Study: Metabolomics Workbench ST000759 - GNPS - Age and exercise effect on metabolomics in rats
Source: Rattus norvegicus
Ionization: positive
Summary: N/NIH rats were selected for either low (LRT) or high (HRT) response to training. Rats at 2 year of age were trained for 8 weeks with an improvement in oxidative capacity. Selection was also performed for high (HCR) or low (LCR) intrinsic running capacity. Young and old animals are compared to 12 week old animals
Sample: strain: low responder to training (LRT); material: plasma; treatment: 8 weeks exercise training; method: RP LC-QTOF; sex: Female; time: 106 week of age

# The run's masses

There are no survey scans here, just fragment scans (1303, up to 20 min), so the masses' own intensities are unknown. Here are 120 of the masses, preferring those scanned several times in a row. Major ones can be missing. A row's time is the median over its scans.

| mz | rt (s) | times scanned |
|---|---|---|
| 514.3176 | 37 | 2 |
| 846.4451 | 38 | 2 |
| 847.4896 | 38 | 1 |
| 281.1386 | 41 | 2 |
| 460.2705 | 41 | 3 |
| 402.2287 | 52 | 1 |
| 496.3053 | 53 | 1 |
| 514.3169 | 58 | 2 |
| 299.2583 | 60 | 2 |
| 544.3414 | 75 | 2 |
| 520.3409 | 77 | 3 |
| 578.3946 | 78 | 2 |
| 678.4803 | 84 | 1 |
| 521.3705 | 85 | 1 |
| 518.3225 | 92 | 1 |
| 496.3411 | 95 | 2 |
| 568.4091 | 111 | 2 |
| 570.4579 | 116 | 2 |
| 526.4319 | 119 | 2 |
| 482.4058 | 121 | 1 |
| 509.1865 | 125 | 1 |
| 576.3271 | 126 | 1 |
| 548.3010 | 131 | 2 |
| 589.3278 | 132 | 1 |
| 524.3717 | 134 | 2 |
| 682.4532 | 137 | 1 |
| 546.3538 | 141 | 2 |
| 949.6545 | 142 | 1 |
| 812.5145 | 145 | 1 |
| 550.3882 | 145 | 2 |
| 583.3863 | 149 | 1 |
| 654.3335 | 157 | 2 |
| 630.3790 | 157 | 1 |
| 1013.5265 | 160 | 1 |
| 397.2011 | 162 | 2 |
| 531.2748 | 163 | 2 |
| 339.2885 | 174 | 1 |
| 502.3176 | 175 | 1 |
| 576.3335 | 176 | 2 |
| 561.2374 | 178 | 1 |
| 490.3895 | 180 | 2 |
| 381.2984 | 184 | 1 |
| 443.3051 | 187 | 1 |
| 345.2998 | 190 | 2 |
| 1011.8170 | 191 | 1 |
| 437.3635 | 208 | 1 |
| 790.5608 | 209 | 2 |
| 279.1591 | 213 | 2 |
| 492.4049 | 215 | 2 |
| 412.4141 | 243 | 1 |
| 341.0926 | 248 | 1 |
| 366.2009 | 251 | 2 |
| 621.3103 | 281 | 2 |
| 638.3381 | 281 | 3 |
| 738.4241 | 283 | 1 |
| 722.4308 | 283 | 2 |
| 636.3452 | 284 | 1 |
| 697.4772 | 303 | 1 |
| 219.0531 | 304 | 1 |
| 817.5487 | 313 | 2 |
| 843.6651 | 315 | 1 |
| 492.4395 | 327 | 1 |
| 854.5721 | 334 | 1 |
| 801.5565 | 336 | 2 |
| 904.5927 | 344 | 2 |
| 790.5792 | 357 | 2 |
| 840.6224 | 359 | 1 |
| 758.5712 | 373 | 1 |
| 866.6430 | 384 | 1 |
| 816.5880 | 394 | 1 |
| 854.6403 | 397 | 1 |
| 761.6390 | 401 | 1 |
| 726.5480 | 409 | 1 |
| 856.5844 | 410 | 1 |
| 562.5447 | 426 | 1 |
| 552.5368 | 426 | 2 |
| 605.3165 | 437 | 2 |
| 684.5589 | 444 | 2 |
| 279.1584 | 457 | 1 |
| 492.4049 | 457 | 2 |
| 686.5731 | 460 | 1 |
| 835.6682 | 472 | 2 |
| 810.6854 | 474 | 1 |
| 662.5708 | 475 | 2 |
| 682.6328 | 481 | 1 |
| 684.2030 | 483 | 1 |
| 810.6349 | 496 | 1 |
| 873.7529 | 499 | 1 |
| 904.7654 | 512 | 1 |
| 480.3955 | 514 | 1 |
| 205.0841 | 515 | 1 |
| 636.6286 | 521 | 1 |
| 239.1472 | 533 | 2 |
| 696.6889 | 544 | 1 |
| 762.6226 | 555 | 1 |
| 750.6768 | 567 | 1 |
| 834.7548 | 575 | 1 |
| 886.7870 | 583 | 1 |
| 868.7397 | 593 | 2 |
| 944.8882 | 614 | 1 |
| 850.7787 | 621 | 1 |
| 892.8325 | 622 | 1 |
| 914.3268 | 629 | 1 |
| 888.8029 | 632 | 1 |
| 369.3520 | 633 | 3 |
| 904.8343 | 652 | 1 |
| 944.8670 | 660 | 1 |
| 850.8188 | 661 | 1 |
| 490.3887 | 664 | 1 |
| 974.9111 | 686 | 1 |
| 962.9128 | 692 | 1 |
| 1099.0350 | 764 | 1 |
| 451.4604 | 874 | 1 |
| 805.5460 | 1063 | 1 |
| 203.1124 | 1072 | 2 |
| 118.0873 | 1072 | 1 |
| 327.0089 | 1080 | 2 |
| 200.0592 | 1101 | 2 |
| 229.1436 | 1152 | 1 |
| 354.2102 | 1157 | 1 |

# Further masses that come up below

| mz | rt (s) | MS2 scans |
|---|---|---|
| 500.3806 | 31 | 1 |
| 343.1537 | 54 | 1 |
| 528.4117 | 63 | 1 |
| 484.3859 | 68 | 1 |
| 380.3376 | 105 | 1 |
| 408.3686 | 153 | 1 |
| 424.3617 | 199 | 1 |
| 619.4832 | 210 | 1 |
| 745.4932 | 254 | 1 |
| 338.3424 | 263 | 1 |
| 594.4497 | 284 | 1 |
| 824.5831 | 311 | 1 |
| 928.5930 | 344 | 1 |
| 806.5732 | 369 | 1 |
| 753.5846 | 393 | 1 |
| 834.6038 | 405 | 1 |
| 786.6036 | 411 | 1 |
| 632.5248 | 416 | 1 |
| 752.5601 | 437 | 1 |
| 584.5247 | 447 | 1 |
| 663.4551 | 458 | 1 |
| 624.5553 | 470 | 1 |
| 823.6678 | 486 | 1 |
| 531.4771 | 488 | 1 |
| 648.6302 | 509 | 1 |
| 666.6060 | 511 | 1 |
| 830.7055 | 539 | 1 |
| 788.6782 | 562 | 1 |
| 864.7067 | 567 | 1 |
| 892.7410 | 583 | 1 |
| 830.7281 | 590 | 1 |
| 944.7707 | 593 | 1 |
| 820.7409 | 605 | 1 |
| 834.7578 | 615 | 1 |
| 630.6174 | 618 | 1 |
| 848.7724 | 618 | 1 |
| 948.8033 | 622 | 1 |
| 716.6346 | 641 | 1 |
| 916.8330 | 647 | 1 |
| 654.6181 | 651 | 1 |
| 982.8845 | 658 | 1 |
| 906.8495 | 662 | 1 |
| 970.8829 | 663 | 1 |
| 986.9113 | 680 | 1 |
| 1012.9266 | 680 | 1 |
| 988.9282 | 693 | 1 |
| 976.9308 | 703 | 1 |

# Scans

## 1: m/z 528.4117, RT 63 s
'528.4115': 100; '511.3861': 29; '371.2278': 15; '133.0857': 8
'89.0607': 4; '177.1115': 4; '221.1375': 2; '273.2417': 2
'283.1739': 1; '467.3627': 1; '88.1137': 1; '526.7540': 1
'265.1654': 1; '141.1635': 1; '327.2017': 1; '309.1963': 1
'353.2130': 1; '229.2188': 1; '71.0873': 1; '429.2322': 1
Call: [M+NH4]+ of C26H54O9; a weak lead is CCCCCCCCCCOCCOCCOCCOCCOCCOCCOCCOCCO or something close to it. Likely class: Organooxygen compounds.
Annotated peaks:
m/z 528.4115 C26H58NO9+ (precursor)
m/z 511.3861 C26H55O9+ loss of NH3
m/z 371.2278 C16H35O9+
m/z 273.2417 C16H33O3+
m/z 133.0857 C6H13O3+
m/z 89.0607 C4H9O2+

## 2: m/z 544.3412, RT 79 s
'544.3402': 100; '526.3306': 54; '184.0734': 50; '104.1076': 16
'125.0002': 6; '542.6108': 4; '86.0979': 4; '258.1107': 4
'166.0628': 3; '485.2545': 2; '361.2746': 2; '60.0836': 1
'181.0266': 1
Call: [M+H]+ of LPC 20:4, C28H50NO7P (rule-based lipid annotation). The chain is known only by its carbons and double bonds.
Annotated peaks:
m/z 544.3402 C28H51NO7P+ (precursor)
m/z 526.3306 C28H49NO6P+ loss of H2O
m/z 258.1107 C8H21NO6P+
m/z 184.0734 C5H15NO4P+
m/z 166.0628 C5H13NO3P+
m/z 125.0002 C2H6O4P+
m/z 104.1076 C5H14NO+

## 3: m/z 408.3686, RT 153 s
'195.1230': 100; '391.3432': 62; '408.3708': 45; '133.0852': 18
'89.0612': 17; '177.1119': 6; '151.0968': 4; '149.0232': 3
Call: [M+NH4]+ of C22H46O5; a weak lead is 2-[2-[2-(2-tetradecoxyethoxy)ethoxy]ethoxy]ethanol, CCCCCCCCCCCCCCOCCOCCOCCOCCO or something close to it. Likely class: Organooxygen compounds.
Annotated peaks:
m/z 408.3708 C22H50NO5+ (precursor)
m/z 391.3432 C22H47O5+ loss of NH3
m/z 195.1230 C8H19O5+

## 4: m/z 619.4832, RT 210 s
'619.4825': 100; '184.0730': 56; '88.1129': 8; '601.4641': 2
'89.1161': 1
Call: Lipid: SM 28:1;O2 (C33H67N2O6P, [M+H]+).
Annotated peaks:
m/z 619.4825 C33H68N2O6P+ (precursor)
m/z 184.0730 C5H15NO4P+
m/z 88.1129 C5H14N+

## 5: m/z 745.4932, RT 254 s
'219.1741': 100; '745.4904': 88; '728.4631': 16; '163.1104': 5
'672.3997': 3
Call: [M+NH4]+ of C44H61N3O6; best candidate, uncertain: CC(C)(C)c1cc(Cn2c(=O)n(Cc3cc(C(C)(C)C)c(O)c(C(C)(C)C)c3)c(=O)n(Cc3cc(C(C)(C)C)c(O)c(C(C)(C)C)c3)c2=O)ccc1O. Likely class: Benzene and substituted derivatives.
Possible structures for C44H61N3O6 [M+NH4]+ (probability):
0.67 CC(C)(C)c1cc(Cn2c(=O)n(Cc3cc(C(C)(C)C)c(O)c(C(C)(C)C)c3)c(=O)n(Cc3cc(C(C)(C)C)c(O)c(C(C)(C)C)c3)c2=O)ccc1O
0.33 other
Annotated peaks:
m/z 745.4904 C44H65N4O6+ (precursor)
m/z 728.4631 C44H62N3O6+ loss of NH3
m/z 219.1741 C15H23O+

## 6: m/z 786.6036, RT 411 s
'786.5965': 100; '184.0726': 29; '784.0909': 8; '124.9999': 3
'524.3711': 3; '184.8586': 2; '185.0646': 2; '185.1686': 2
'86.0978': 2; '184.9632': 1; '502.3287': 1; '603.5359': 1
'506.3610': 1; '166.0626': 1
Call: PC 36:2, C44H84NO8P, [M+H]+; phosphatidylcholine by its class-specific fragments.
Annotated peaks:
m/z 786.5965 C44H85NO8P+ (precursor)
m/z 524.3711 C26H55NO7P+
m/z 124.9999 C2H6O4P+

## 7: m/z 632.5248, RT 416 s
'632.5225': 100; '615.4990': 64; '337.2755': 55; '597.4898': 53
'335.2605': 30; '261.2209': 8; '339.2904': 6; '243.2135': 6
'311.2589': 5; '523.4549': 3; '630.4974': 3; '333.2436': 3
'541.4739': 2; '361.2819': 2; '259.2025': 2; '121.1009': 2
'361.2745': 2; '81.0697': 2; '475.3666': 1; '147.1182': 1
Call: DG 18:2_18:3, C39H66O5, [M+NH4]+; diacylglycerol by its class-specific fragments. Chain lengths come from the fragments; sn-positions and double-bond positions are open.
Annotated peaks:
m/z 632.5225 C39H70NO5+ (precursor)
m/z 615.4990 C39H67O5+ loss of NH3
m/z 597.4898 C39H65O4+ loss of H2O + NH3
m/z 523.4549 C36H59O2+
m/z 339.2904 C21H39O3+
m/z 337.2755 C21H37O3+
m/z 335.2605 C21H35O3+
m/z 311.2589 C19H35O3+
m/z 261.2209 C18H29O+

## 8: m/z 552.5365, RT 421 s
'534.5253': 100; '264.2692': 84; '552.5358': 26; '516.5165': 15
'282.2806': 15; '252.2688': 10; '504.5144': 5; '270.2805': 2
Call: Cer 18:1;O2/17:0, C35H69NO3, [M+H]+; ceramide by its class-specific fragments.
Annotated peaks:
m/z 552.5358 C35H70NO3+ (precursor)
m/z 534.5253 C35H68NO2+ loss of H2O
m/z 516.5165 C35H66NO+ loss of 2 H2O
m/z 504.5144 C34H66NO+ loss of CH4O2
m/z 282.2806 C18H36NO+
m/z 264.2692 C18H34N+
m/z 252.2688 C17H34N+

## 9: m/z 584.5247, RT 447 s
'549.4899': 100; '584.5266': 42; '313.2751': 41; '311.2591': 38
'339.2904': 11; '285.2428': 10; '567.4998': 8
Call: Level 3: DG 16:0_16:1 | C35H66O5 | [M+NH4]+. Double-bond positions are not determined.
Annotated peaks:
m/z 584.5266 C35H70NO5+ (precursor)
m/z 567.4998 C35H67O5+ loss of NH3
m/z 549.4899 C35H65O4+ loss of H2O + NH3
m/z 339.2904 C21H39O3+
m/z 313.2751 C19H37O3+
m/z 311.2591 C19H35O3+
m/z 285.2428 C17H33O3+

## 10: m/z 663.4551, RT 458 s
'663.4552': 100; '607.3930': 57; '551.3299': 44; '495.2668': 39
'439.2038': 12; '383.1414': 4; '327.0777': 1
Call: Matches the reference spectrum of Tris(2,4-di-tert-butylphenyl)phosphate. Formula C42H63O4P, ion [M+H]+, structure CC(C)(C)c1ccc(OP(=O)(Oc2ccc(C(C)(C)C)cc2C(C)(C)C)Oc2ccc(C(C)(C)C)cc2C(C)(C)C)c(C(C)(C)C)c1. Belongs to Organic acids and derivatives / Organic phosphoric acids and derivatives.
Annotated peaks:
m/z 663.4552 C42H64O4P+ (precursor)
m/z 607.3930 C38H56O4P+ loss of C4H8
m/z 551.3299 C34H48O4P+
m/z 495.2668 C30H40O4P+
m/z 439.2038 C26H32O4P+
m/z 383.1414 C22H24O4P+

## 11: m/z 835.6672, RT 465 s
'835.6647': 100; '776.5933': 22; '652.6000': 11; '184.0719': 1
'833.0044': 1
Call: Lipid SM 42:2;O2 (C47H93N2O6P, [M+Na]+); chains and positions are not fixed.
Annotated peaks:
m/z 835.6647 C47H93N2NaO6P+ (precursor)
m/z 776.5933 C44H84NNaO6P+ loss of C3H9N
m/z 652.6000 C42H79NNaO2+

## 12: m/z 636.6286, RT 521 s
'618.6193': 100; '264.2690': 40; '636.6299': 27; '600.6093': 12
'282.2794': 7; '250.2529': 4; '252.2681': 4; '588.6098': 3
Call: ceramide; Cer 18:1;O2/23:0; C41H81NO3; [M+H]+.
Annotated peaks:
m/z 636.6299 C41H82NO3+ (precursor)
m/z 618.6193 C41H80NO2+ loss of H2O
m/z 600.6093 C41H78NO+ loss of 2 H2O
m/z 282.2794 C18H36NO+
m/z 264.2690 C18H34N+
m/z 250.2529 C17H32N+

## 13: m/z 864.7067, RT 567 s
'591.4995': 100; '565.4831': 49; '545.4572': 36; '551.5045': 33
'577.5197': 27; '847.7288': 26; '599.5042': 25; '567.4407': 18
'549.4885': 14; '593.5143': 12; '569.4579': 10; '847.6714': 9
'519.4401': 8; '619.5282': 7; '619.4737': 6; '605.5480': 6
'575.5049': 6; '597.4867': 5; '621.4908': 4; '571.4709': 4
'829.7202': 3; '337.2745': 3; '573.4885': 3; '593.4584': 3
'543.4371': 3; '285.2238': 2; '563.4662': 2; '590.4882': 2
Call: Lipid: TG 52:8 (C55H90O6, [M+NH4]+).
Annotated peaks:
m/z 621.4908 C41H65O4+
m/z 619.5282 C39H71O5+
m/z 619.4737 C41H63O4+
m/z 599.5042 C39H67O4+
m/z 597.4867 C39H65O4+
m/z 593.5143 C37H69O5+
m/z 591.4995 C37H67O5+
m/z 577.5197 C37H69O4+
m/z 575.5049 C37H67O4+
m/z 569.4579 C37H61O4+
m/z 567.4407 C37H59O4+
m/z 565.4831 C35H65O5+
m/z 551.5045 C35H67O4+
m/z 549.4885 C35H65O4+
m/z 545.4572 C35H61O4+
m/z 519.4401 C33H59O4+

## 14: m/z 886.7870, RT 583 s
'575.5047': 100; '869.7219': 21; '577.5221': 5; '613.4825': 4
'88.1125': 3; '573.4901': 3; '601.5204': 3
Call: Lipid: TG 53:4 (C56H100O6, [M+NH4]+).
Annotated peaks:
m/z 577.5221 C37H69O4+
m/z 575.5047 C37H67O4+

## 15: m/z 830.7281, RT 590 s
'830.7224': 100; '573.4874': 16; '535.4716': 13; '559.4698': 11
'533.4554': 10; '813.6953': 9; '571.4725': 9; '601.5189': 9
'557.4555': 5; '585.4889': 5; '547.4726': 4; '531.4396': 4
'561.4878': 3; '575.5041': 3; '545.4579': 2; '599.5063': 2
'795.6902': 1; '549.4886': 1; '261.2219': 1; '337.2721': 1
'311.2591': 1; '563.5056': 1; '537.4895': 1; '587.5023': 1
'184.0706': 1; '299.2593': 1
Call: triacylglycerol; TG 49:4; C52H92O6; [M+NH4]+. Sum composition; the individual chains are not resolved.
Annotated peaks:
m/z 830.7224 C52H96NO6+ (precursor)
m/z 813.6953 C52H93O6+ loss of NH3
m/z 795.6902 C52H91O5+ loss of H2O + NH3
m/z 601.5189 C39H69O4+
m/z 599.5063 C39H67O4+
m/z 587.5023 C38H67O4+
m/z 585.4889 C38H65O4+
m/z 575.5041 C37H67O4+
m/z 573.4874 C37H65O4+
m/z 571.4725 C37H63O4+
m/z 563.5056 C36H67O4+
m/z 561.4878 C36H65O4+
m/z 557.4555 C36H61O4+
m/z 549.4886 C35H65O4+
m/z 547.4726 C35H63O4+
m/z 545.4579 C35H61O4+
m/z 537.4895 C34H65O4+
m/z 535.4716 C34H63O4+
m/z 533.4554 C34H61O4+
m/z 531.4396 C34H59O4+
m/z 311.2591 C19H35O3+
m/z 261.2219 C18H29O+

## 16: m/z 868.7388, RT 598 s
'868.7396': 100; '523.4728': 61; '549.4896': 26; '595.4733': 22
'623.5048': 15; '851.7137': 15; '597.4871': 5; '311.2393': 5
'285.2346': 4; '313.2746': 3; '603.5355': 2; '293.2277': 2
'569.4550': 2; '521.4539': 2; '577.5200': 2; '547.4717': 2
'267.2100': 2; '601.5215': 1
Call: [M+NH4]+ of TG 52:6, C55H94O6 (rule-based lipid annotation).
Annotated peaks:
m/z 868.7396 C55H98NO6+ (precursor)
m/z 851.7137 C55H95O6+ loss of NH3
m/z 623.5048 C41H67O4+
m/z 597.4871 C39H65O4+
m/z 595.4733 C39H63O4+
m/z 549.4896 C35H65O4+
m/z 523.4728 C33H63O4+
m/z 313.2746 C19H37O3+
m/z 311.2393 C22H31O+

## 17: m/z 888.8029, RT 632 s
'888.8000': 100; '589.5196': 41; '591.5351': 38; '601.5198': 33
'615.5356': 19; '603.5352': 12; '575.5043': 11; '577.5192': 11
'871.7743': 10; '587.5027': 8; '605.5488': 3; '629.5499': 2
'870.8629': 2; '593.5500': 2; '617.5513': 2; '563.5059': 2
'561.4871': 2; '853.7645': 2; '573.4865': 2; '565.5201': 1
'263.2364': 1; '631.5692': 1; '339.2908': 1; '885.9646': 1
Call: triacylglycerol; TG 53:3; C56H102O6; [M+NH4]+. Only the total of carbons and double bonds is known.
Annotated peaks:
m/z 888.8000 C56H106NO6+ (precursor)
m/z 871.7743 C56H103O6+ loss of NH3
m/z 629.5499 C41H73O4+
m/z 617.5513 C40H73O4+
m/z 615.5356 C40H71O4+
m/z 605.5488 C39H73O4+
m/z 603.5352 C39H71O4+
m/z 601.5198 C39H69O4+
m/z 593.5500 C38H73O4+
m/z 591.5351 C38H71O4+
m/z 589.5196 C38H69O4+
m/z 587.5027 C38H67O4+
m/z 577.5192 C37H69O4+
m/z 575.5043 C37H67O4+
m/z 563.5059 C36H67O4+
m/z 561.4871 C36H65O4+

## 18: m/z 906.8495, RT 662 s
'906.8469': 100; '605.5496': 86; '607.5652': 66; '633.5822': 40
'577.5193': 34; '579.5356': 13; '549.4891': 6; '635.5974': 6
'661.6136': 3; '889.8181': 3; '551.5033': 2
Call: Level 3: TG 54:1 | C57H108O6 | [M+NH4]+.
Annotated peaks:
m/z 906.8469 C57H112NO6+ (precursor)
m/z 635.5974 C41H79O4+
m/z 633.5822 C41H77O4+
m/z 607.5652 C39H75O4+
m/z 605.5496 C39H73O4+
m/z 579.5356 C37H71O4+
m/z 577.5193 C37H69O4+
m/z 549.4891 C35H65O4+

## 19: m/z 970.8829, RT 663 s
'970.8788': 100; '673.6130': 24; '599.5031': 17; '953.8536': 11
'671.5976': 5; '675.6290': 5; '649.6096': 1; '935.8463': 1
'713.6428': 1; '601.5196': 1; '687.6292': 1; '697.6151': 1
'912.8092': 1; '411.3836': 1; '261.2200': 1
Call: Level 3: TG 59:4 | C62H112O6 | [M+NH4]+. Only the total of carbons and double bonds is known.
Annotated peaks:
m/z 970.8788 C62H116NO6+ (precursor)
m/z 953.8536 C62H113O6+ loss of NH3
m/z 675.6290 C44H83O4+
m/z 673.6130 C44H81O4+
m/z 671.5976 C44H79O4+
m/z 599.5031 C39H67O4+

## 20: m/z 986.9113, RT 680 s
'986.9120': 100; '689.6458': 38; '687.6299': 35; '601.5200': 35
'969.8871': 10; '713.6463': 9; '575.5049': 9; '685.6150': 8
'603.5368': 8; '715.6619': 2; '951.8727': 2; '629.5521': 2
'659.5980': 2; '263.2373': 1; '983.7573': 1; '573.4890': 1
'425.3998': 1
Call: Lipid: TG 60:3 (C63H116O6, [M+NH4]+).
Annotated peaks:
m/z 986.9120 C63H120NO6+ (precursor)
m/z 969.8871 C63H117O6+ loss of NH3
m/z 951.8727 C63H115O5+ loss of H2O + NH3
m/z 715.6619 C47H87O4+
m/z 713.6463 C47H85O4+
m/z 689.6458 C45H85O4+
m/z 687.6299 C45H83O4+
m/z 685.6150 C45H81O4+
m/z 659.5980 C43H79O4+
m/z 629.5521 C41H73O4+
m/z 603.5368 C39H71O4+
m/z 601.5200 C39H69O4+
m/z 575.5049 C37H67O4+

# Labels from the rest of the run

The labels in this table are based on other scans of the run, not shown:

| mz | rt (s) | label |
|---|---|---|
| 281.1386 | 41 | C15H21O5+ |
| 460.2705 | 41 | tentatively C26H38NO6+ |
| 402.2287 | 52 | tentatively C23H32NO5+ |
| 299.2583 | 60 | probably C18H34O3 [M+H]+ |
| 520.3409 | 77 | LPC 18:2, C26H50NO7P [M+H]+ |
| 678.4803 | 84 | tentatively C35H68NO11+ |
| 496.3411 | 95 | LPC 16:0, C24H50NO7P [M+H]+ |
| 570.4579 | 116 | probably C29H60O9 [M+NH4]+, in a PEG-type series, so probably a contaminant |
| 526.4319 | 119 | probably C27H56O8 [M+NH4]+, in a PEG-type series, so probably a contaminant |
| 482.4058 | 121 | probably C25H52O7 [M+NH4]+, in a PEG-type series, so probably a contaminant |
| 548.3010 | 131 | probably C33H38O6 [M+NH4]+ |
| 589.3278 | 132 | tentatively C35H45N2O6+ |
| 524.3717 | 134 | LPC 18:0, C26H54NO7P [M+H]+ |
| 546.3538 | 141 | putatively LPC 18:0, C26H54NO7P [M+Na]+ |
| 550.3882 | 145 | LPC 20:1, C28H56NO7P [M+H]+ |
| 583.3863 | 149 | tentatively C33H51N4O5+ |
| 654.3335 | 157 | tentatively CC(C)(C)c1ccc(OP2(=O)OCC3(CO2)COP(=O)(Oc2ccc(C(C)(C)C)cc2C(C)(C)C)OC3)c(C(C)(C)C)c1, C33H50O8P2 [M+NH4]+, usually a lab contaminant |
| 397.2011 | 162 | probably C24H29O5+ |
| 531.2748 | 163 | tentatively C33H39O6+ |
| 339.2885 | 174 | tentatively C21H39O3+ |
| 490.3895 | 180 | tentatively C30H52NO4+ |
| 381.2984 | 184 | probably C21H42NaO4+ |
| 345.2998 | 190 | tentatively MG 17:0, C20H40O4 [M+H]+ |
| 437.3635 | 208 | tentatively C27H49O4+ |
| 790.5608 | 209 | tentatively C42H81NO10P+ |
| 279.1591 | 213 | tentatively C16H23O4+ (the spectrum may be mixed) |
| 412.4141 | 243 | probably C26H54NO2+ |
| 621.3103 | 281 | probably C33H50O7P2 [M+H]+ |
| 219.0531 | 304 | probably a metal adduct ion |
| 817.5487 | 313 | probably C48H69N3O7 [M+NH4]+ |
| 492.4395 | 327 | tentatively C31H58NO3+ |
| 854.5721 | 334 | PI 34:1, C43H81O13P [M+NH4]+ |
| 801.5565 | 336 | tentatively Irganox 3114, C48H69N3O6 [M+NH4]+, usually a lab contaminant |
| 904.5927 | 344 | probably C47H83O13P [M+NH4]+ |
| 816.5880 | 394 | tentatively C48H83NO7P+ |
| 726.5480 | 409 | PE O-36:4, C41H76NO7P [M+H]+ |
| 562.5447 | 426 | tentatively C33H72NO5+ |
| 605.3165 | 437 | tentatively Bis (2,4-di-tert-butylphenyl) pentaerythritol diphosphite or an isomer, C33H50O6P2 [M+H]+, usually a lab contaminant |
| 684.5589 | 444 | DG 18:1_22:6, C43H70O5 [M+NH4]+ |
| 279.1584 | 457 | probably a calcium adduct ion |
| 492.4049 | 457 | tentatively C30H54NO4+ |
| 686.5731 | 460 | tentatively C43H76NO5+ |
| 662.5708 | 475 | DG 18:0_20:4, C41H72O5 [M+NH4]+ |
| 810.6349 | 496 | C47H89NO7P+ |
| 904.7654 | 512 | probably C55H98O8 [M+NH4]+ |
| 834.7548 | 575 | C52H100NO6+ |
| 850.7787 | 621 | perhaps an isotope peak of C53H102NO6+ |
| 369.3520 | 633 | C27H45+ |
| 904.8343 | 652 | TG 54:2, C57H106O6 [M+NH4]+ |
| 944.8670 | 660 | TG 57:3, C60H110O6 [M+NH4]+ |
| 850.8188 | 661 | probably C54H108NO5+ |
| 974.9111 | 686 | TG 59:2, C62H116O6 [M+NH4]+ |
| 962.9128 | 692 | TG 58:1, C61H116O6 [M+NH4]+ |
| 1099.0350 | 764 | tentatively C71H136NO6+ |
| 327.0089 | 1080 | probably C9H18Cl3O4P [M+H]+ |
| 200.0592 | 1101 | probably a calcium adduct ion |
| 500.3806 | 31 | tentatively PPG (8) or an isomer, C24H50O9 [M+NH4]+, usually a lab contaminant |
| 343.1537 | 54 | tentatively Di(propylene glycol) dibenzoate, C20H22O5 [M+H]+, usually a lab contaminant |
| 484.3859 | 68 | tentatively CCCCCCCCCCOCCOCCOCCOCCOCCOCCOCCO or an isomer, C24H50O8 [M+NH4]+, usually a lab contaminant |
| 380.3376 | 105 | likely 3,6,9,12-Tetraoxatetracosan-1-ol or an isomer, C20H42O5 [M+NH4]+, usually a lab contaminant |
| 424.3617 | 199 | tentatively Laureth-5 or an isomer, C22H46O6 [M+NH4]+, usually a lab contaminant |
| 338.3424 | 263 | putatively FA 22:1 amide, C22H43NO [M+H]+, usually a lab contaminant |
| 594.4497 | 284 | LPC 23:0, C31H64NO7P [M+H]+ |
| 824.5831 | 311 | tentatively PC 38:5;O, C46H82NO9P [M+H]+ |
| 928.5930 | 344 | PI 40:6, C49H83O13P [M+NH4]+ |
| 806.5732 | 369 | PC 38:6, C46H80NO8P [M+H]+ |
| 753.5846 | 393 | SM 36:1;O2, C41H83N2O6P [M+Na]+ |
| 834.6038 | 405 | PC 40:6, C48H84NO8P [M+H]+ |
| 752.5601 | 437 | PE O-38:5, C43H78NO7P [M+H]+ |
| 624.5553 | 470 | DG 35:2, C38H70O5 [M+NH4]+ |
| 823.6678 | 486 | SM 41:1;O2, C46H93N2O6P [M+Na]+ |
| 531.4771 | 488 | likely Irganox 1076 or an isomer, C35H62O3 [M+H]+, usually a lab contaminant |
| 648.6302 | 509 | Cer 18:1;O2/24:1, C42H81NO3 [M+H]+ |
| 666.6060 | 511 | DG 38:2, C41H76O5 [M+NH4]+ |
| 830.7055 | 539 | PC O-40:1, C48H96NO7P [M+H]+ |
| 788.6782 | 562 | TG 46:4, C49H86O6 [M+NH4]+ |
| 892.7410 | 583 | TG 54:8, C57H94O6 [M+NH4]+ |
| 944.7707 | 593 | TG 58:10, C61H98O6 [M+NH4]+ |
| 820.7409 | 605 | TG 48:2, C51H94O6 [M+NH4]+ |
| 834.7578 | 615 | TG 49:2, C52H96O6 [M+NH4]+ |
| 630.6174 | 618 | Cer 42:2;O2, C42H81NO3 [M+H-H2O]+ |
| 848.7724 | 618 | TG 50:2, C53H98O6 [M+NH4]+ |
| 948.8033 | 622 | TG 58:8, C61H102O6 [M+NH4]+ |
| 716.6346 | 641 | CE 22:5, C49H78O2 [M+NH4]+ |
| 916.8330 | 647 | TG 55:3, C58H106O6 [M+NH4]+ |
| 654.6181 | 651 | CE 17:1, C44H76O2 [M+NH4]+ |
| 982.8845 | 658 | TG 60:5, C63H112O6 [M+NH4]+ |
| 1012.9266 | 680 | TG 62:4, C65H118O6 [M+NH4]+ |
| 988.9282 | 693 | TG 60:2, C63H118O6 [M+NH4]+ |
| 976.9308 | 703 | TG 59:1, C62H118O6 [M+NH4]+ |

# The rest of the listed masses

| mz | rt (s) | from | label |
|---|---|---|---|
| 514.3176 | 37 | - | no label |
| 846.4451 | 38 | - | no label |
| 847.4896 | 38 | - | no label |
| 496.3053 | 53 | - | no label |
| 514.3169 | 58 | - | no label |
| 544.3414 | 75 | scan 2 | LPC 20:4, C28H50NO7P [M+H]+ |
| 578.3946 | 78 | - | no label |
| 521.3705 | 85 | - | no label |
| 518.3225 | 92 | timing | probably [M+Na]+ of the molecule that gives 496.3411 (LPC 16:0) |
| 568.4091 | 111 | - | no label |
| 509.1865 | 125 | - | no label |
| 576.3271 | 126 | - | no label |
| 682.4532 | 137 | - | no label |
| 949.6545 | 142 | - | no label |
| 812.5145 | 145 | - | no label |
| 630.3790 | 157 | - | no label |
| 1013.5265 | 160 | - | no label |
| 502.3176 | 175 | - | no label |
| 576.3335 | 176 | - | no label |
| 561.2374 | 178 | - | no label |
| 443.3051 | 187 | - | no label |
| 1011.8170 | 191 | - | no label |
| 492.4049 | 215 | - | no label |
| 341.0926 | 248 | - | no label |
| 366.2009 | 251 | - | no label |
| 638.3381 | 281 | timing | probably [M+NH4]+ of the molecule that gives 621.3103 (C33H50O7P2) |
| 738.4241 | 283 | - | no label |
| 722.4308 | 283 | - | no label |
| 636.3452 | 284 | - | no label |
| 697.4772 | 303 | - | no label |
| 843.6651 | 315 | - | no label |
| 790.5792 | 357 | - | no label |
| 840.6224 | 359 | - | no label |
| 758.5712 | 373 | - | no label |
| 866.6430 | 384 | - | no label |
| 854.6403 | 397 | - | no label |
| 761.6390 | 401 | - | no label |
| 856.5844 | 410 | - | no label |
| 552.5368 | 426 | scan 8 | Cer 18:1;O2/17:0, C35H69NO3 [M+H]+ |
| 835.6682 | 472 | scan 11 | SM 42:2;O2, C47H93N2O6P [M+Na]+ |
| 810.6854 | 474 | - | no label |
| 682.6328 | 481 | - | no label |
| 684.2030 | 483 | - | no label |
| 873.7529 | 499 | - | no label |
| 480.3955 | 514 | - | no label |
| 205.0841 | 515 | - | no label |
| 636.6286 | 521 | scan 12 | Cer 18:1;O2/23:0, C41H81NO3 [M+H]+ |
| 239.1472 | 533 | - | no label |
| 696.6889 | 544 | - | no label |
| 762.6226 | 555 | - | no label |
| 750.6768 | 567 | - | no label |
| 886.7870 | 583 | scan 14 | TG 53:4, C56H100O6 [M+NH4]+ |
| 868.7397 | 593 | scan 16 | TG 52:6, C55H94O6 [M+NH4]+ |
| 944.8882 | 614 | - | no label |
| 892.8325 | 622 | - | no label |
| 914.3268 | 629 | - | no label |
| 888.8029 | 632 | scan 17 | TG 53:3, C56H102O6 [M+NH4]+ |
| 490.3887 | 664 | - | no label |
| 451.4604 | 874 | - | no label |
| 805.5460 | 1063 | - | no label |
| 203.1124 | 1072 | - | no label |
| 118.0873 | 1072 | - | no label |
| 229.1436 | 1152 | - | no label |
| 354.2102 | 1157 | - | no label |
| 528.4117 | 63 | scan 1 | tentatively CCCCCCCCCCOCCOCCOCCOCCOCCOCCOCCOCCO or an isomer, C26H54O9 [M+NH4]+, usually a lab contaminant |
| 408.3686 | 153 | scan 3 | tentatively 2-[2-[2-(2-tetradecoxyethoxy)ethoxy]ethoxy]ethanol or an isomer, C22H46O5 [M+NH4]+, usually a lab contaminant |
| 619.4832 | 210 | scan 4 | SM 28:1;O2, C33H67N2O6P [M+H]+ |
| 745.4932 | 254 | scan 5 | tentatively CC(C)(C)c1cc(Cn2c(=O)n(Cc3cc(C(C)(C)C)c(O)c(C(C)(C)C)c3)c(=O)n(Cc3cc(C(C)(C)C)c(O)c(C(C)(C)C)c3)c2=O)ccc1O, C44H61N3O6 [M+NH4]+, usually a lab contaminant |
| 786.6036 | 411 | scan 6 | PC 36:2, C44H84NO8P [M+H]+ |
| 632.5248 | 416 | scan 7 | DG 18:2_18:3, C39H66O5 [M+NH4]+ |
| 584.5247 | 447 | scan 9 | DG 16:0_16:1, C35H66O5 [M+NH4]+ |
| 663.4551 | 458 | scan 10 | putatively Tris(2,4-di-tert-butylphenyl)phosphate, C42H63O4P [M+H]+, usually a lab contaminant |
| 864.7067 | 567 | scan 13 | TG 52:8, C55H90O6 [M+NH4]+ |
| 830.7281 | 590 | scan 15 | TG 49:4, C52H92O6 [M+NH4]+ |
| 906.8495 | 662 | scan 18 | TG 54:1, C57H108O6 [M+NH4]+ |
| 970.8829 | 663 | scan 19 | TG 59:4, C62H112O6 [M+NH4]+ |
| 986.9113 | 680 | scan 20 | TG 60:3, C63H116O6 [M+NH4]+ |

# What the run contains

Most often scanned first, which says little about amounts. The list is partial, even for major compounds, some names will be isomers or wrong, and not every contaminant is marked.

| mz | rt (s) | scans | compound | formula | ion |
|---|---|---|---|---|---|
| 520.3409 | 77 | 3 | LPC 18:2 | C26H50NO7P | [M+H]+ |
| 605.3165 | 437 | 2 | tentatively Bis (2,4-di-tert-butylphenyl) pentaerythritol diphosphite or an isomer, usually a lab contaminant | C33H50O6P2 | [M+H]+ |
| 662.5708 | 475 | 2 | DG 18:0_20:4 | C41H72O5 | [M+NH4]+ |
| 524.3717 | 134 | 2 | LPC 18:0 | C26H54NO7P | [M+H]+ |
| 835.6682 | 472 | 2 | SM 42:2;O2 | C47H93N2O6P | [M+Na]+ |
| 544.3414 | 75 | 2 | LPC 20:4 | C28H50NO7P | [M+H]+ |
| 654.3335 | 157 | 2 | tentatively CC(C)(C)c1ccc(OP2(=O)OCC3(CO2)COP(=O)(Oc2ccc(C(C)(C)C)cc2C(C)(C)C)OC3)c(C(C)(C)C)c1, usually a lab contaminant | C33H50O8P2 | [M+NH4]+ |
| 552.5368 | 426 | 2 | Cer 18:1;O2/17:0 | C35H69NO3 | [M+H]+ |
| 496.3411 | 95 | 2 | LPC 16:0 | C24H50NO7P | [M+H]+ |
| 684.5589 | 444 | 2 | DG 18:1_22:6 | C43H70O5 | [M+NH4]+ |
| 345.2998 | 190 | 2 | tentatively MG 17:0 | C20H40O4 | [M+H]+ |
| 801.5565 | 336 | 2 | tentatively Irganox 3114, usually a lab contaminant | C48H69N3O6 | [M+NH4]+ |
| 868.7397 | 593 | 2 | TG 52:6 | C55H94O6 | [M+NH4]+ |
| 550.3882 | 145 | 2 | LPC 20:1 | C28H56NO7P | [M+H]+ |
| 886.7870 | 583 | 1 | TG 53:4 | C56H100O6 | [M+NH4]+ |
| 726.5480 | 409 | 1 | PE O-36:4 | C41H76NO7P | [M+H]+ |
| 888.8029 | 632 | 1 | TG 53:3 | C56H102O6 | [M+NH4]+ |
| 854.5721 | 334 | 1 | PI 34:1 | C43H81O13P | [M+NH4]+ |
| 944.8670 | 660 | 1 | TG 57:3 | C60H110O6 | [M+NH4]+ |
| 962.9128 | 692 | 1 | TG 58:1 | C61H116O6 | [M+NH4]+ |
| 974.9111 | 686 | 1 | TG 59:2 | C62H116O6 | [M+NH4]+ |
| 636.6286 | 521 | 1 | Cer 18:1;O2/23:0 | C41H81NO3 | [M+H]+ |
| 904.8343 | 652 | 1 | TG 54:2 | C57H106O6 | [M+NH4]+ |
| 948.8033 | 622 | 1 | TG 58:8 | C61H102O6 | [M+NH4]+ |
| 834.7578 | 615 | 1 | TG 49:2 | C52H96O6 | [M+NH4]+ |
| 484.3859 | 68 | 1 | tentatively CCCCCCCCCCOCCOCCOCCOCCOCCOCCOCCO or an isomer, usually a lab contaminant | C24H50O8 | [M+NH4]+ |
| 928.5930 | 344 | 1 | PI 40:6 | C49H83O13P | [M+NH4]+ |
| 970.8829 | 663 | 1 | TG 59:4 | C62H112O6 | [M+NH4]+ |
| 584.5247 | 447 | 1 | DG 16:0_16:1 | C35H66O5 | [M+NH4]+ |
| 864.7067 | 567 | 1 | TG 52:8 | C55H90O6 | [M+NH4]+ |
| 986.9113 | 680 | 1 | TG 60:3 | C63H116O6 | [M+NH4]+ |
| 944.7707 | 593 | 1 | TG 58:10 | C61H98O6 | [M+NH4]+ |
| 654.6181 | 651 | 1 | CE 17:1 | C44H76O2 | [M+NH4]+ |
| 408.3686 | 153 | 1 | tentatively 2-[2-[2-(2-tetradecoxyethoxy)ethoxy]ethoxy]ethanol or an isomer, usually a lab contaminant | C22H46O5 | [M+NH4]+ |
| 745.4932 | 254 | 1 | tentatively CC(C)(C)c1cc(Cn2c(=O)n(Cc3cc(C(C)(C)C)c(O)c(C(C)(C)C)c3)c(=O)n(Cc3cc(C(C)(C)C)c(O)c(C(C)(C)C)c3)c2=O)ccc1O, usually a lab contaminant | C44H61N3O6 | [M+NH4]+ |
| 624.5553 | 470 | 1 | DG 35:2 | C38H70O5 | [M+NH4]+ |
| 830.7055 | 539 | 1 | PC O-40:1 | C48H96NO7P | [M+H]+ |
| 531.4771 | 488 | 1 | likely Irganox 1076 or an isomer, usually a lab contaminant | C35H62O3 | [M+H]+ |
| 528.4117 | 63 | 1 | tentatively CCCCCCCCCCOCCOCCOCCOCCOCCOCCOCCOCCO or an isomer, usually a lab contaminant | C26H54O9 | [M+NH4]+ |
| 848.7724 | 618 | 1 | TG 50:2 | C53H98O6 | [M+NH4]+ |
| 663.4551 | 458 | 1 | putatively Tris(2,4-di-tert-butylphenyl)phosphate, usually a lab contaminant | C42H63O4P | [M+H]+ |
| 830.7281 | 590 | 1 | TG 49:4 | C52H92O6 | [M+NH4]+ |
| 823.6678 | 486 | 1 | SM 41:1;O2 | C46H93N2O6P | [M+Na]+ |
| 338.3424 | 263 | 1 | putatively FA 22:1 amide, usually a lab contaminant | C22H43NO | [M+H]+ |
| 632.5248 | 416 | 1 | DG 18:2_18:3 | C39H66O5 | [M+NH4]+ |
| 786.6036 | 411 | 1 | PC 36:2 | C44H84NO8P | [M+H]+ |
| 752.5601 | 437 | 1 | PE O-38:5 | C43H78NO7P | [M+H]+ |
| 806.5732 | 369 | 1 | PC 38:6 | C46H80NO8P | [M+H]+ |
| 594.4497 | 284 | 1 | LPC 23:0 | C31H64NO7P | [M+H]+ |
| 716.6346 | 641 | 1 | CE 22:5 | C49H78O2 | [M+NH4]+ |
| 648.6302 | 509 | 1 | Cer 18:1;O2/24:1 | C42H81NO3 | [M+H]+ |
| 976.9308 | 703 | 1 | TG 59:1 | C62H118O6 | [M+NH4]+ |
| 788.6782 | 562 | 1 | TG 46:4 | C49H86O6 | [M+NH4]+ |
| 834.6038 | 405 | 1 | PC 40:6 | C48H84NO8P | [M+H]+ |
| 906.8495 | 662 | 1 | TG 54:1 | C57H108O6 | [M+NH4]+ |
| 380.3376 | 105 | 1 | likely 3,6,9,12-Tetraoxatetracosan-1-ol or an isomer, usually a lab contaminant | C20H42O5 | [M+NH4]+ |
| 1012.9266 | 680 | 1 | TG 62:4 | C65H118O6 | [M+NH4]+ |
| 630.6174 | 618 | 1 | Cer 42:2;O2 | C42H81NO3 | [M+H-H2O]+ |
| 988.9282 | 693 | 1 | TG 60:2 | C63H118O6 | [M+NH4]+ |
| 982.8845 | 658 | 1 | TG 60:5 | C63H112O6 | [M+NH4]+ |
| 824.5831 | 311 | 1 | tentatively PC 38:5;O | C46H82NO9P | [M+H]+ |
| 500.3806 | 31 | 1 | tentatively PPG (8) or an isomer, usually a lab contaminant | C24H50O9 | [M+NH4]+ |
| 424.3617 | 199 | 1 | tentatively Laureth-5 or an isomer, usually a lab contaminant | C22H46O6 | [M+NH4]+ |
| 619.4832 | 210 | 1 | SM 28:1;O2 | C33H67N2O6P | [M+H]+ |
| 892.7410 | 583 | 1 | TG 54:8 | C57H94O6 | [M+NH4]+ |
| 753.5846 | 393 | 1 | SM 36:1;O2 | C41H83N2O6P | [M+Na]+ |
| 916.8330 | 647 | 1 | TG 55:3 | C58H106O6 | [M+NH4]+ |
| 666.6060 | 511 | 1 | DG 38:2 | C41H76O5 | [M+NH4]+ |
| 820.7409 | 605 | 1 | TG 48:2 | C51H94O6 | [M+NH4]+ |
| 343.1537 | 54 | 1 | tentatively Di(propylene glycol) dibenzoate, usually a lab contaminant | C20H22O5 | [M+H]+ |